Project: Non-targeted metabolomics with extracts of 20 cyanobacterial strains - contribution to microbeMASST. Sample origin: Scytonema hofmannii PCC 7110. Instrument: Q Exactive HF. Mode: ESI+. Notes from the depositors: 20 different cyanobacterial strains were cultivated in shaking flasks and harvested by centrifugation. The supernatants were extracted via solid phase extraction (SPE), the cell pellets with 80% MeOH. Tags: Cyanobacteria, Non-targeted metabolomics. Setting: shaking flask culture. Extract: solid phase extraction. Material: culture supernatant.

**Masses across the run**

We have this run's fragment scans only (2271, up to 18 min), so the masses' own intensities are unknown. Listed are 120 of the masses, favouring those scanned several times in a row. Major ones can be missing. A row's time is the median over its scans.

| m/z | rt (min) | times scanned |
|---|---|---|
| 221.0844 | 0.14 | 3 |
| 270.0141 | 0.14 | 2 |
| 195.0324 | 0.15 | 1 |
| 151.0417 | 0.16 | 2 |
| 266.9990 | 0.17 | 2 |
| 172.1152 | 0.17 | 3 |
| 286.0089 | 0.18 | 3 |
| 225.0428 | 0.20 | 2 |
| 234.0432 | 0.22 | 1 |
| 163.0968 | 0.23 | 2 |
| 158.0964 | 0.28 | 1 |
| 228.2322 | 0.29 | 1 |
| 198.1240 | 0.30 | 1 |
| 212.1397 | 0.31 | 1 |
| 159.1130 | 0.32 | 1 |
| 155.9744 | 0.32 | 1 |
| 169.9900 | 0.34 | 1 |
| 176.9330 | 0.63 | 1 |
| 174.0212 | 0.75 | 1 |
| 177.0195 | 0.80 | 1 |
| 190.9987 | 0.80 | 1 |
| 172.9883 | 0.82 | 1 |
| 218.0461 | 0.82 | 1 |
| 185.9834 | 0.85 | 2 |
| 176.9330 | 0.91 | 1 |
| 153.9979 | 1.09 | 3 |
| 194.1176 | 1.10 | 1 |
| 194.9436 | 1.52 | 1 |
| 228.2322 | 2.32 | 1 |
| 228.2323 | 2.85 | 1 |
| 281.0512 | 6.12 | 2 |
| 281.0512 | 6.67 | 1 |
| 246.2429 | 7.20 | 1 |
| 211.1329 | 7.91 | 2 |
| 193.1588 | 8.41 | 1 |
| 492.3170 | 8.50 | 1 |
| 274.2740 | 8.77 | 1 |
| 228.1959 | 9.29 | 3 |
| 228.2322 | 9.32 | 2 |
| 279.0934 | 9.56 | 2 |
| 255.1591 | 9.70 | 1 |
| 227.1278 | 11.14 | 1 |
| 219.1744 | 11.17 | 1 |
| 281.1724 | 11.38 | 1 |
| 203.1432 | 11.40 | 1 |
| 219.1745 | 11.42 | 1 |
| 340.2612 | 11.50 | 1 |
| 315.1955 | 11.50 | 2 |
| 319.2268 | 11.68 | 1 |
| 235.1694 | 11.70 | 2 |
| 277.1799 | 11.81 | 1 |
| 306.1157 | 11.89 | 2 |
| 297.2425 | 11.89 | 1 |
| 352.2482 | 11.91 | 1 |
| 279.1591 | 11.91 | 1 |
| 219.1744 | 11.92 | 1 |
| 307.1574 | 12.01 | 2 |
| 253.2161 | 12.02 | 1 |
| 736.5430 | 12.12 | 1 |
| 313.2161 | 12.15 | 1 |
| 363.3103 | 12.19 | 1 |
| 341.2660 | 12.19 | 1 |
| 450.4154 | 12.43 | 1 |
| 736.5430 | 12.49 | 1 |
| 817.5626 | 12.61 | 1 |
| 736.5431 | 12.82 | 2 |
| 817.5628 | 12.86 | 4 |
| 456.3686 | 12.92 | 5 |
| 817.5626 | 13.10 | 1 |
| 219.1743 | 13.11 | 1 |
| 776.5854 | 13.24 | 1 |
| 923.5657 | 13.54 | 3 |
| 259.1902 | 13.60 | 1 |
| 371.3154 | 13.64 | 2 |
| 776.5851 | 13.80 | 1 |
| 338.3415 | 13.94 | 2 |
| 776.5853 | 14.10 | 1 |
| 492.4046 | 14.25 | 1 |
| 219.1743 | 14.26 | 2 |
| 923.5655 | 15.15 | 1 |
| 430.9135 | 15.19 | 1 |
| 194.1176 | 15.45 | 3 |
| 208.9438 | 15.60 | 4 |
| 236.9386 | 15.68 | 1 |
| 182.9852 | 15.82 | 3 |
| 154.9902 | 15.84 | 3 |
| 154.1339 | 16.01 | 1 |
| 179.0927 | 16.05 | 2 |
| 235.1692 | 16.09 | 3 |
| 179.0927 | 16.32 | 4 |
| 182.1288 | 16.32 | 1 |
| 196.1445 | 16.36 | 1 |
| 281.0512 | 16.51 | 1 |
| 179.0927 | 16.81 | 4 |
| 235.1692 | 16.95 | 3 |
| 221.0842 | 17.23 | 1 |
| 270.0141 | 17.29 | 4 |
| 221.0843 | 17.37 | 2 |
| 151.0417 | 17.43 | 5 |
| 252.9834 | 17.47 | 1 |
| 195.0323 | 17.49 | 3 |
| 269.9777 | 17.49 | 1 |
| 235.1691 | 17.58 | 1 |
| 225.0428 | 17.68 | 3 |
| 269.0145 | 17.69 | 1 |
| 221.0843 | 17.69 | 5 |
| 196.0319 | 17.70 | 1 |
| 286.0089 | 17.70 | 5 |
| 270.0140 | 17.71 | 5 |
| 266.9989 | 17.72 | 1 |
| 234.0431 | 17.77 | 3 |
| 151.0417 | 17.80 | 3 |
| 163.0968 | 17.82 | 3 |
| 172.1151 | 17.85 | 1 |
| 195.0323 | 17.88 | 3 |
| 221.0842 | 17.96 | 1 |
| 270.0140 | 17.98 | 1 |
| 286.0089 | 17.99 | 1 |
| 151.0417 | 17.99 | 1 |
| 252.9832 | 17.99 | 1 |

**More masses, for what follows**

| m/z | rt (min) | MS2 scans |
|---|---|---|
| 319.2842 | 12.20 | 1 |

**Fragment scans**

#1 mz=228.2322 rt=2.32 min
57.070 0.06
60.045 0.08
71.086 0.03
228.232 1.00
Likely formula C14H29NO ([M+H]+, ion C14H30NO+).
Peak assignments: 57.070 C4H9+ (loss of C10H21NO); 60.045 C2H6NO+ (loss of C12H24); 71.086 C5H11+ (loss of C9H19NO); 228.232 precursor
Possible structures for C14H29NO [M+H]+ (probability): N-dodecylacetamide, CCCCCCCCCCCCNC(C)=O: 0.48; not listed: 0.52

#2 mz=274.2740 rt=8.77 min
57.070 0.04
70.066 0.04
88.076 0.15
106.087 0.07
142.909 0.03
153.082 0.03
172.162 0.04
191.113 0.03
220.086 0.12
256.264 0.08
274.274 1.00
[M+H]+ of C16H35NO2; a weak lead is Lauryldiethanolamine, CCCCCCCCCCCCN(CCO)CCO or something close to it.
Peak assignments: 57.070 C4H9+; 70.066 C4H8N+; 88.076 C4H10NO+ (loss of C12H26O); 106.087 C4H12NO2+ (loss of C12H24); 256.264 C16H34NO+ (loss of H2O); 274.274 precursor

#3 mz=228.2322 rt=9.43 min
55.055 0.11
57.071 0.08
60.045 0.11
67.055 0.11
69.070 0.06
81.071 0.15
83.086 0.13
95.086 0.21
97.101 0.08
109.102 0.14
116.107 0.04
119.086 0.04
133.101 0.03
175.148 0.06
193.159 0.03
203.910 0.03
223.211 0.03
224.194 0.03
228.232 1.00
Likely formula C14H29NO ([M+H]+, ion C14H30NO+).
Peak assignments: 55.055 C4H7+ (loss of C10H23NO); 57.071 C4H9+ (loss of C10H21NO); 60.045 C2H6NO+ (loss of C12H24); 67.055 C5H7+; 69.070 C5H9+ (loss of C9H21NO); 81.071 C6H9+; 83.086 C6H11+ (loss of C8H19NO); 95.086 C7H11+; 97.101 C7H13+ (loss of C7H17NO); 109.102 C8H13+; 116.107 C6H14NO+ (loss of C8H16); 228.232 precursor

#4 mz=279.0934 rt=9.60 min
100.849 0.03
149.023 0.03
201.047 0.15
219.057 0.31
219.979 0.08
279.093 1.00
Best structure, with high confidence: Triphenylphosphine oxide, O=P(c1ccccc1)(c1ccccc1)c1ccccc1 (C18H15OP, [M+H]+).

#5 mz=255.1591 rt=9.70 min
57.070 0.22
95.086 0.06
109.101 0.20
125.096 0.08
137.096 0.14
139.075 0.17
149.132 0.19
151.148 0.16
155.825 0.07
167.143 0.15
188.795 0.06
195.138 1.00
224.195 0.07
Likely formula C14H22O4 ([M+H]+, ion C14H23O4+).
Peak assignments: 57.070 C4H9+ (loss of C10H14O4); 95.086 C7H11+ (loss of C7H12O4); 109.101 C8H13+ (loss of C6H10O4); 125.096 C8H13O+ (loss of C6H10O3); 137.096 C9H13O+ (loss of C5H10O3); 139.075 C8H11O2+ (loss of C6H12O2); 149.132 C11H17+ (loss of C3H6O4); 151.148 C11H19+ (loss of C3H4O4); 167.143 C11H19O+ (loss of C3H4O3); 195.138 C12H19O2+ (loss of C2H4O2)

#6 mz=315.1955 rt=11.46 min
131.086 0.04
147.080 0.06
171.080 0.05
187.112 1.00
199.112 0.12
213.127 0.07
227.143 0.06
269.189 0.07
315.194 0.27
Level 2: 1,4a-dimethyl-9-oxo-7-propan-2-yl-3,4,10,10a-tetrahydro-2H-phenanthrene-1-carboxylic acid | C20H26O3 | [M+H]+ | O=C1CC2C(C)(C(=O)O)CCCC2(C)c2ccc(C(C)C)cc21.
Peak assignments: 131.086 C10H11+ (loss of C10H16O3); 147.080 C10H11O+ (loss of C10H16O2); 171.080 C12H11O+ (loss of C8H16O2); 187.112 C13H15O+ (loss of C7H12O2); 199.112 C14H15O+ (loss of C6H12O2); 213.127 C15H17O+ (loss of C5H10O2); 227.143 C16H19O+ (loss of C4H8O2); 315.194 precursor

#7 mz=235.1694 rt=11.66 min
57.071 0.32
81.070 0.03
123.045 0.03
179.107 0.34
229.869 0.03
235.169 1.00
[M+H]+ of C15H22O2; a weak lead is 3,5-Ditert-butyl-4-hydroxybenzaldehyde, CC(C)(C)c1cc(C=O)cc(C(C)(C)C)c1O or something close to it.
Peak assignments: 57.071 C4H9+ (loss of C11H14O2); 81.070 C6H9+ (loss of C9H14O2); 123.045 C7H7O2+ (loss of C8H16); 179.107 C11H15O2+ (loss of C4H8); 235.169 precursor
Possible structures for C15H22O2 [M+H]+ (probability): 3,5-Ditert-butyl-4-hydroxybenzaldehyde, CC(C)(C)c1cc(C=O)cc(C(C)(C)C)c1O: 0.44; 3,5-Di-tert-butylsalicylaldehyde, CC(C)(C)c1cc(C=O)c(O)c(C(C)(C)C)c1: 0.06; not listed: 0.50

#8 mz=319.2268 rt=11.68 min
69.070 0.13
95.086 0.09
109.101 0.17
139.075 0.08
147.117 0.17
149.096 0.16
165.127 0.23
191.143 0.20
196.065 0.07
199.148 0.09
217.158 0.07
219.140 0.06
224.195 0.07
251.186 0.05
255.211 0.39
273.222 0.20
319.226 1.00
Likely formula C20H30O3 ([M+H]+, ion C20H31O3+).
Peak assignments: 69.070 C5H9+; 95.086 C7H11+; 109.101 C8H13+; 139.075 C8H11O2+ (loss of C12H20O); 147.117 C11H15+ (loss of C9H16O3); 149.096 C10H13O+ (loss of C10H18O2); 165.127 C11H17O+ (loss of C9H14O2); 191.143 C13H19O+ (loss of C7H12O2); 199.148 C15H19+ (loss of C5H12O3); 217.158 C15H21O+ (loss of C5H10O2); 255.211 C19H27+ (loss of CH2O2 + H2O); 273.222 C19H29O+ (loss of CH2O2); 319.226 precursor
Possible structures for C20H30O3 [M+H]+ (probability): Isosteviol, CC12CCC3C(CCC4C(C)(C(=O)O)CCCC34C)(CC1=O)C2: 0.35; Steviol, C=C1CC23CCC4C(C)(C(=O)O)CCCC4(C)C2CCC1(O)C3: 0.18; C=CC1(C)CCC2C(=C(O)CC3C(C)(C(=O)O)CCCC23C)C1: 0.09; 7alpha-Hydroxykaur-16-en-19-oic acid, C=C1CC23CC1CCC2C1(C)CCCC(C)(C(=O)O)C1CC3O: 0.04; CC(C)C1=CC2=C(O)CC3C(C)(C(=O)O)CCCC3(C)C2CC1: 0.04; not listed: 0.30

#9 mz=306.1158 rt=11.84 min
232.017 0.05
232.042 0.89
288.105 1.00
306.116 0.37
Likely formula C16H19NO3S ([M+H]+, ion C16H20NO3S+).
Peak assignments: 232.042 C12H10NO2S+ (loss of C4H10O); 288.105 C16H18NO2S+ (loss of H2O); 306.116 precursor

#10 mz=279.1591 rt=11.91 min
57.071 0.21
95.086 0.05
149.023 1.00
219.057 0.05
[M+H]+ of C16H22O4; a weak lead is Dibutyl phthalate, CCCCOC(=O)c1ccccc1C(=O)OCCCC or something close to it.
Peak assignments: 57.071 C4H9+; 95.086 C7H11+ (loss of C9H12O4); 149.023 C8H5O3+ (loss of C8H18O)

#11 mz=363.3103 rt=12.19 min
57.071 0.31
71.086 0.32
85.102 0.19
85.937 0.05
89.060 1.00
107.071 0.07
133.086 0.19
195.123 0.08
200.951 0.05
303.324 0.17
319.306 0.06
[M+H]+ of C20H42O5; probably 3,6,9,12-Tetraoxatetracosan-1-ol, CCCCCCCCCCCCOCCOCCOCCOCCO or a near isomer.
Peak assignments: 57.071 C4H9+; 71.086 C5H11+; 85.102 C6H13+; 107.071 C4H11O3+; 195.123 C8H19O5+ (loss of C12H24)

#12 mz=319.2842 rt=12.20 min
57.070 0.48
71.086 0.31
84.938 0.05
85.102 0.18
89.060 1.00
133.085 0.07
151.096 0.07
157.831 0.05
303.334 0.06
[M+H]+ of Triethylene Glycol Monododecyl Ether (C18H38O4); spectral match. CCCCCCCCCCCCOCCOCCOCCO The spectrum does not place double bonds or branches.
Peak assignments: 57.070 C4H9+; 71.086 C5H11+; 85.102 C6H13+; 151.096 C6H15O4+ (loss of C12H24)

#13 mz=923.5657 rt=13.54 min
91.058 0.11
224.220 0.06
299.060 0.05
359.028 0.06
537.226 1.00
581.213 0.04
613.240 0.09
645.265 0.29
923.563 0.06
Likely formula C56H76N4O6 ([M+Na]+, ion C56H76N4NaO6+). Another ion of the same compound would help confirm this.

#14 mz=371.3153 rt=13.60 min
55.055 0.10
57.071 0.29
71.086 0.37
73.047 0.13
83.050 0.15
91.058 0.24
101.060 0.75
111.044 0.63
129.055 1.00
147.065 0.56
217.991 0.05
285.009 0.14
[M+H]+ of Di(2-ethylhexyl) adipate (C22H42O4); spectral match. CCCCC(CC)COC(=O)CCCCC(=O)OCC(CC)CCCC Regioisomers cannot be ruled out by MS2.
Peak assignments: 55.055 C4H7+; 57.071 C4H9+ from *CCCC; 71.086 C5H11+; 83.050 C5H7O+; 101.060 C5H9O2+; 111.044 C6H7O2+; 129.055 C6H9O3+; 147.065 C6H11O4+

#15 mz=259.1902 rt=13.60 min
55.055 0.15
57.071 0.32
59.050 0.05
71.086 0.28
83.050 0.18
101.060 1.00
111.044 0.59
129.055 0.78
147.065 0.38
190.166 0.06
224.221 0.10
[M+H]+ of C14H26O4; probably Mono(2-ethylhexyl) adipate, CCCCC(CC)COC(=O)CCCCC(=O)O or a near isomer.
Peak assignments: 55.055 C4H7+; 57.071 C4H9+; 59.050 C3H7O+; 71.086 C5H11+ (loss of C9H16O4); 83.050 C5H7O+ (loss of C9H20O3); 101.060 C5H9O2+ (loss of C9H18O2); 111.044 C6H7O2+; 129.055 C6H9O3+ (loss of C8H18O); 147.065 C6H11O4+ (loss of C8H16)
Possible structures for C14H26O4 [M+H]+ (probability): Mono(2-ethylhexyl) adipate, CCCCC(CC)COC(=O)CCCCC(=O)O: 0.40; Diisobutyl adipate, CC(C)COC(=O)CCCCC(=O)OCC(C)C: 0.04; not listed: 0.56

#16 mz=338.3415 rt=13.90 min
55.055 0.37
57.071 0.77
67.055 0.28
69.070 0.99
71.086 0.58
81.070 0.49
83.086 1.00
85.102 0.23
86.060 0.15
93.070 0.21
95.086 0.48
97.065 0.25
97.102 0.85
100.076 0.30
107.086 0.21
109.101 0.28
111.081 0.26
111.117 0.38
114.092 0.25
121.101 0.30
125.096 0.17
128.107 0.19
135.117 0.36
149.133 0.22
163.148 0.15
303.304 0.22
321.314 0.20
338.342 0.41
Lipid FA 22:1 amide (C22H43NO, [M+H]+), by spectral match. The chain is known only by its carbons and double bonds.
Peak assignments: 55.055 C4H7+; 57.071 C4H9+; 67.055 C5H7+; 69.070 C5H9+; 71.086 C5H11+; 81.070 C6H9+; 83.086 C6H11+; 85.102 C6H13+; 86.060 C4H8NO+; 93.070 C7H9+; 95.086 C7H11+; 97.065 C6H9O+; 97.102 C7H13+; 100.076 C5H10NO+; 107.086 C8H11+; 109.101 C8H13+; 111.081 C7H11O+; 111.117 C8H15+; 114.092 C6H12NO+; 121.101 C9H13+; 125.096 C8H13O+; 128.107 C7H14NO+; 135.117 C10H15+; 149.133 C11H17+; 163.148 C12H19+; 338.342 precursor

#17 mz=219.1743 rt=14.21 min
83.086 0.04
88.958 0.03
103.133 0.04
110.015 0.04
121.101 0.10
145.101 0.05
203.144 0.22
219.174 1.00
Likely formula C15H22O ([M+H]+, ion C15H23O+).
Peak assignments: 83.086 C6H11+ (loss of C9H12O); 121.101 C9H13+ (loss of C6H10O); 145.101 C11H13+ (loss of C4H10O); 203.144 C14H19O+ (loss of CH4); 219.174 precursor
Possible structures for C15H22O [M+H]+ (probability): Turmerone, CC(C)=CC(=O)CC(C)C1=CCC(C)=CC1: 0.36; 2-[1-methyl-2,4-bis(prop-1-en-2-yl)cyclohexyl]ethenone, C=C(C)C1CCC(C)(C=C=O)C(C(=C)C)C1: 0.08; Curlone, C=C1C=CC(C(C)CC(=O)C=C(C)C)CC1: 0.03; not listed: 0.53

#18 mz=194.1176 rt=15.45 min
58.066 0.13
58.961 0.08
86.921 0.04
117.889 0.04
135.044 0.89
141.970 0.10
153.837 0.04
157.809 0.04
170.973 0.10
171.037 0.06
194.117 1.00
Likely formula C11H15NO2 ([M+H]+, ion C11H16NO2+). A better scan would help confirm this.
Peak assignments: 58.066 C3H8N+ (loss of C8H8O2); 135.044 C8H7O2+ (loss of C3H9N); 194.117 precursor

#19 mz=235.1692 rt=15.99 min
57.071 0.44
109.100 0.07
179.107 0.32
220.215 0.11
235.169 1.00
Likely formula C15H22O2 ([M+H]+, ion C15H23O2+).
Peak assignments: 57.071 C4H9+ (loss of C11H14O2); 109.100 C8H13+ (loss of C7H10O2); 179.107 C11H15O2+ (loss of C4H8); 235.169 precursor
Possible structures for C15H22O2 [M+H]+ (probability): 3,5-Ditert-butyl-4-hydroxybenzaldehyde, CC(C)(C)c1cc(C=O)cc(C(C)(C)C)c1O: 0.38; 3,5-Di-tert-butylsalicylaldehyde, CC(C)(C)c1cc(C=O)c(O)c(C(C)(C)C)c1: 0.09; 2-methylpropyl 4-tert-butylbenzoate, CC(C)COC(=O)c1ccc(C(C)(C)C)cc1: 0.03; not listed: 0.50

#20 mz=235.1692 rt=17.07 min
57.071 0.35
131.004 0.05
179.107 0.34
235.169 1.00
Likely formula C15H22O2 ([M+H]+, ion C15H23O2+).
Peak assignments: 57.071 C4H9+ (loss of C11H14O2); 179.107 C11H15O2+ (loss of C4H8); 235.169 precursor
Possible structures for C15H22O2 [M+H]+ (probability): 3,5-Ditert-butyl-4-hydroxybenzaldehyde, CC(C)(C)c1cc(C=O)cc(C(C)(C)C)c1O: 0.44; 3,5-Di-tert-butylsalicylaldehyde, CC(C)(C)c1cc(C=O)c(O)c(C(C)(C)C)c1: 0.13; not listed: 0.43

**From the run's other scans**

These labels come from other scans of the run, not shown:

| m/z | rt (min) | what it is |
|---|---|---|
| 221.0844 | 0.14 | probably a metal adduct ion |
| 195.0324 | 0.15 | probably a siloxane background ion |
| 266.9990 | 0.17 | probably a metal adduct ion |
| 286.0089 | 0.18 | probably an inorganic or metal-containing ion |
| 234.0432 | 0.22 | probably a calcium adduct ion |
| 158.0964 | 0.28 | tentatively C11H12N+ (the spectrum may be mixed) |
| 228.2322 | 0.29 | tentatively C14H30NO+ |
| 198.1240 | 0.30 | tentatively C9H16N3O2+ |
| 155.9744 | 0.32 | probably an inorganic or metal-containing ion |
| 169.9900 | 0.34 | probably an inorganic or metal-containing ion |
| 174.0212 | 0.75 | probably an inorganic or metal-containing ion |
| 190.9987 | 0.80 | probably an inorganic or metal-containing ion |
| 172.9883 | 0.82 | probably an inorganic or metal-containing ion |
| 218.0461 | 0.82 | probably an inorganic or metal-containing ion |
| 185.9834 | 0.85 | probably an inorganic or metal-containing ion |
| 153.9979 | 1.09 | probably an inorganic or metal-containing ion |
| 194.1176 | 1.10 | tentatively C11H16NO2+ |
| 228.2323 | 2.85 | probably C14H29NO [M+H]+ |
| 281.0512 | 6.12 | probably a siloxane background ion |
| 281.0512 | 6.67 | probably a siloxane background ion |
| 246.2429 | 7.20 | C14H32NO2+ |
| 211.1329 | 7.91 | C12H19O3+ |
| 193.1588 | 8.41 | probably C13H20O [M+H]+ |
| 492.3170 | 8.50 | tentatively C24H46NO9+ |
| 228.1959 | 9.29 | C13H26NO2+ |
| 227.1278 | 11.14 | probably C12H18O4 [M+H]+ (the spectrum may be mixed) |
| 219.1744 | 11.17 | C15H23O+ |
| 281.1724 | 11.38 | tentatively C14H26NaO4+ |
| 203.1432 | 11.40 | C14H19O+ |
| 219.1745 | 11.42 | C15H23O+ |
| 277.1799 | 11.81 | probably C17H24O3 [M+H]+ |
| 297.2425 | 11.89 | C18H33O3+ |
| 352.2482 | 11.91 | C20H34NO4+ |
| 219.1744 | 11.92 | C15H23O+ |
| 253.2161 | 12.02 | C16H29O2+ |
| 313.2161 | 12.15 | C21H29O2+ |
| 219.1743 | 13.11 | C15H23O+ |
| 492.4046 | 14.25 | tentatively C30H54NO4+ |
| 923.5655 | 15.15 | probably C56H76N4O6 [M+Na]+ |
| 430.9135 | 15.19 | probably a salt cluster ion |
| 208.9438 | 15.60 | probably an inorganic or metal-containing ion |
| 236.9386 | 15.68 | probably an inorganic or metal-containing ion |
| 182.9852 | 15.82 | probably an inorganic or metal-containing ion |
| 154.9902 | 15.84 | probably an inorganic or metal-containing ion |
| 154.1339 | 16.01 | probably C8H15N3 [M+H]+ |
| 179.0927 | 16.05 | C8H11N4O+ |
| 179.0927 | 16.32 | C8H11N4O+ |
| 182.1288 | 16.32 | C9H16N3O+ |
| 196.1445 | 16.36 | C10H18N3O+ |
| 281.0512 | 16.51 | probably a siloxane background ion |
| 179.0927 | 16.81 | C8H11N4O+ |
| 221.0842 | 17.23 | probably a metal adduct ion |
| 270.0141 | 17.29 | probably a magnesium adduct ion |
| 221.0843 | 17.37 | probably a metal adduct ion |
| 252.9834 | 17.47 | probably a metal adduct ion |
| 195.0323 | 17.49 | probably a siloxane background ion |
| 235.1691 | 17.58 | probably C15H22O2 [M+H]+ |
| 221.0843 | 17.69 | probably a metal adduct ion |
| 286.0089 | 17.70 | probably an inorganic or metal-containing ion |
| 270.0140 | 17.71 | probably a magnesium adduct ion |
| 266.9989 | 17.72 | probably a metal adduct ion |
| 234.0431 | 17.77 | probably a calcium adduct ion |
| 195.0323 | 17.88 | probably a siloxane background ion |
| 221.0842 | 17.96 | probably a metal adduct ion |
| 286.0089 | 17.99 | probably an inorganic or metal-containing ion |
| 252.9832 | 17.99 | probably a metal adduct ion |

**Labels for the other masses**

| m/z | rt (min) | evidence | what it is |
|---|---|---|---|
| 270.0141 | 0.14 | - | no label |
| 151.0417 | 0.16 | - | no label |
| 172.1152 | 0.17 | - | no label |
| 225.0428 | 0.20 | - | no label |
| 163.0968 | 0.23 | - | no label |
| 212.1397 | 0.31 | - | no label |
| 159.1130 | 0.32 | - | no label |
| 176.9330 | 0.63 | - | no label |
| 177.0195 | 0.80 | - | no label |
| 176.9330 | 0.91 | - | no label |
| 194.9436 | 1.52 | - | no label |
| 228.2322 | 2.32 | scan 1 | probably C14H29NO [M+H]+ |
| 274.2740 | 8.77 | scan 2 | tentatively Lauryldiethanolamine or an isomer, C16H35NO2 [M+H]+, usually a lab contaminant |
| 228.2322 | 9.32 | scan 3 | probably C14H29NO [M+H]+ |
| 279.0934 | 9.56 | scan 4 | likely Triphenylphosphine oxide, C18H15OP [M+H]+, usually a lab contaminant |
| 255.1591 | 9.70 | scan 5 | probably C14H22O4 [M+H]+ |
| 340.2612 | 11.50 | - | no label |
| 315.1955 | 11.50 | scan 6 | putatively 1,4a-dimethyl-9-oxo-7-propan-2-yl-3,4,10,10a-tetrahydro-2H-phenanthrene-1-carboxylic acid, C20H26O3 [M+H]+ |
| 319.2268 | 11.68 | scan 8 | probably C20H30O3 [M+H]+ |
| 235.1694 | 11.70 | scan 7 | tentatively 3,5-Ditert-butyl-4-hydroxybenzaldehyde or an isomer, C15H22O2 [M+H]+, usually a lab contaminant |
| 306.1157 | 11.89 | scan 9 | probably C16H19NO3S [M+H]+ |
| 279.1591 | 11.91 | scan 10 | tentatively Dibutyl phthalate or an isomer, C16H22O4 [M+H]+, usually a lab contaminant |
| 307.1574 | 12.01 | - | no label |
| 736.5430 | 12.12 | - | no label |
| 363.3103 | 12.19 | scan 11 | likely 3,6,9,12-Tetraoxatetracosan-1-ol or an isomer, C20H42O5 [M+H]+, usually a lab contaminant |
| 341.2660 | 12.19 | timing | probably [M+Na]+ of the molecule that gives 319.2842 (putatively Triethylene Glycol Monododecyl Ether or an isomer), usually a lab contaminant |
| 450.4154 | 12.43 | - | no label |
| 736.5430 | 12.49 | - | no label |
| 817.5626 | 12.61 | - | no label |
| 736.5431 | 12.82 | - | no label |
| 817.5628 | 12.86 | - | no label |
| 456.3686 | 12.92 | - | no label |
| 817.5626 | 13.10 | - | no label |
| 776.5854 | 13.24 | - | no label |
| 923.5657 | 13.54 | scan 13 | probably C56H76N4O6 [M+Na]+ |
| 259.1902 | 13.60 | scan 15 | likely Mono(2-ethylhexyl) adipate or an isomer, C14H26O4 [M+H]+, usually a lab contaminant |
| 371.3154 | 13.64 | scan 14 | putatively Di(2-ethylhexyl) adipate, C22H42O4 [M+H]+, usually a lab contaminant |
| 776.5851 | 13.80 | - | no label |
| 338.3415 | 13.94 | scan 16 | putatively FA 22:1 amide, C22H43NO [M+H]+, usually a lab contaminant |
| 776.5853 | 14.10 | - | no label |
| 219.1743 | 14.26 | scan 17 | probably C15H22O [M+H]+ |
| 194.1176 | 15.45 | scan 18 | probably C11H15NO2 [M+H]+ |
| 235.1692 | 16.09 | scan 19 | probably C15H22O2 [M+H]+ |
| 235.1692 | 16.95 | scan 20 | probably C15H22O2 [M+H]+ |
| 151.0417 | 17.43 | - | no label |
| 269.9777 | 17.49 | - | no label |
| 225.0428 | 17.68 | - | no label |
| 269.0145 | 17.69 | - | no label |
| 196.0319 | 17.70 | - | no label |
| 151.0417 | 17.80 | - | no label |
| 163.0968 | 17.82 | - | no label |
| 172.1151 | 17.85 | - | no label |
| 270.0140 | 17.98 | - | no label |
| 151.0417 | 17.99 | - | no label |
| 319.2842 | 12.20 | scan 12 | putatively Triethylene Glycol Monododecyl Ether or an isomer, C18H38O4 [M+H]+, usually a lab contaminant |

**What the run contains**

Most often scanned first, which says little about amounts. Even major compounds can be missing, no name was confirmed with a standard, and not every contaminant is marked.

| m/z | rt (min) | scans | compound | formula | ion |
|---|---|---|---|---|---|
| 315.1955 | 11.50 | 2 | putatively 1,4a-dimethyl-9-oxo-7-propan-2-yl-3,4,10,10a-tetrahydro-2H-phenanthrene-1-carboxylic acid | C20H26O3 | [M+H]+ |
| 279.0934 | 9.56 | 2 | likely Triphenylphosphine oxide, usually a lab contaminant | C18H15OP | [M+H]+ |
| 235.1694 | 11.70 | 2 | tentatively 3,5-Ditert-butyl-4-hydroxybenzaldehyde or an isomer, usually a lab contaminant | C15H22O2 | [M+H]+ |
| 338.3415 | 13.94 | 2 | putatively FA 22:1 amide, usually a lab contaminant | C22H43NO | [M+H]+ |
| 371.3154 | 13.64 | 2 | putatively Di(2-ethylhexyl) adipate, usually a lab contaminant | C22H42O4 | [M+H]+ |
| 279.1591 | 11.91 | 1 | tentatively Dibutyl phthalate or an isomer, usually a lab contaminant | C16H22O4 | [M+H]+ |
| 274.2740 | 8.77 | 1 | tentatively Lauryldiethanolamine or an isomer, usually a lab contaminant | C16H35NO2 | [M+H]+ |
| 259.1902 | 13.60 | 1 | likely Mono(2-ethylhexyl) adipate or an isomer, usually a lab contaminant | C14H26O4 | [M+H]+ |
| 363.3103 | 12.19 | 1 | likely 3,6,9,12-Tetraoxatetracosan-1-ol or an isomer, usually a lab contaminant | C20H42O5 | [M+H]+ |
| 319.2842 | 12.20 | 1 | putatively Triethylene Glycol Monododecyl Ether or an isomer, usually a lab contaminant | C18H38O4 | [M+H]+ |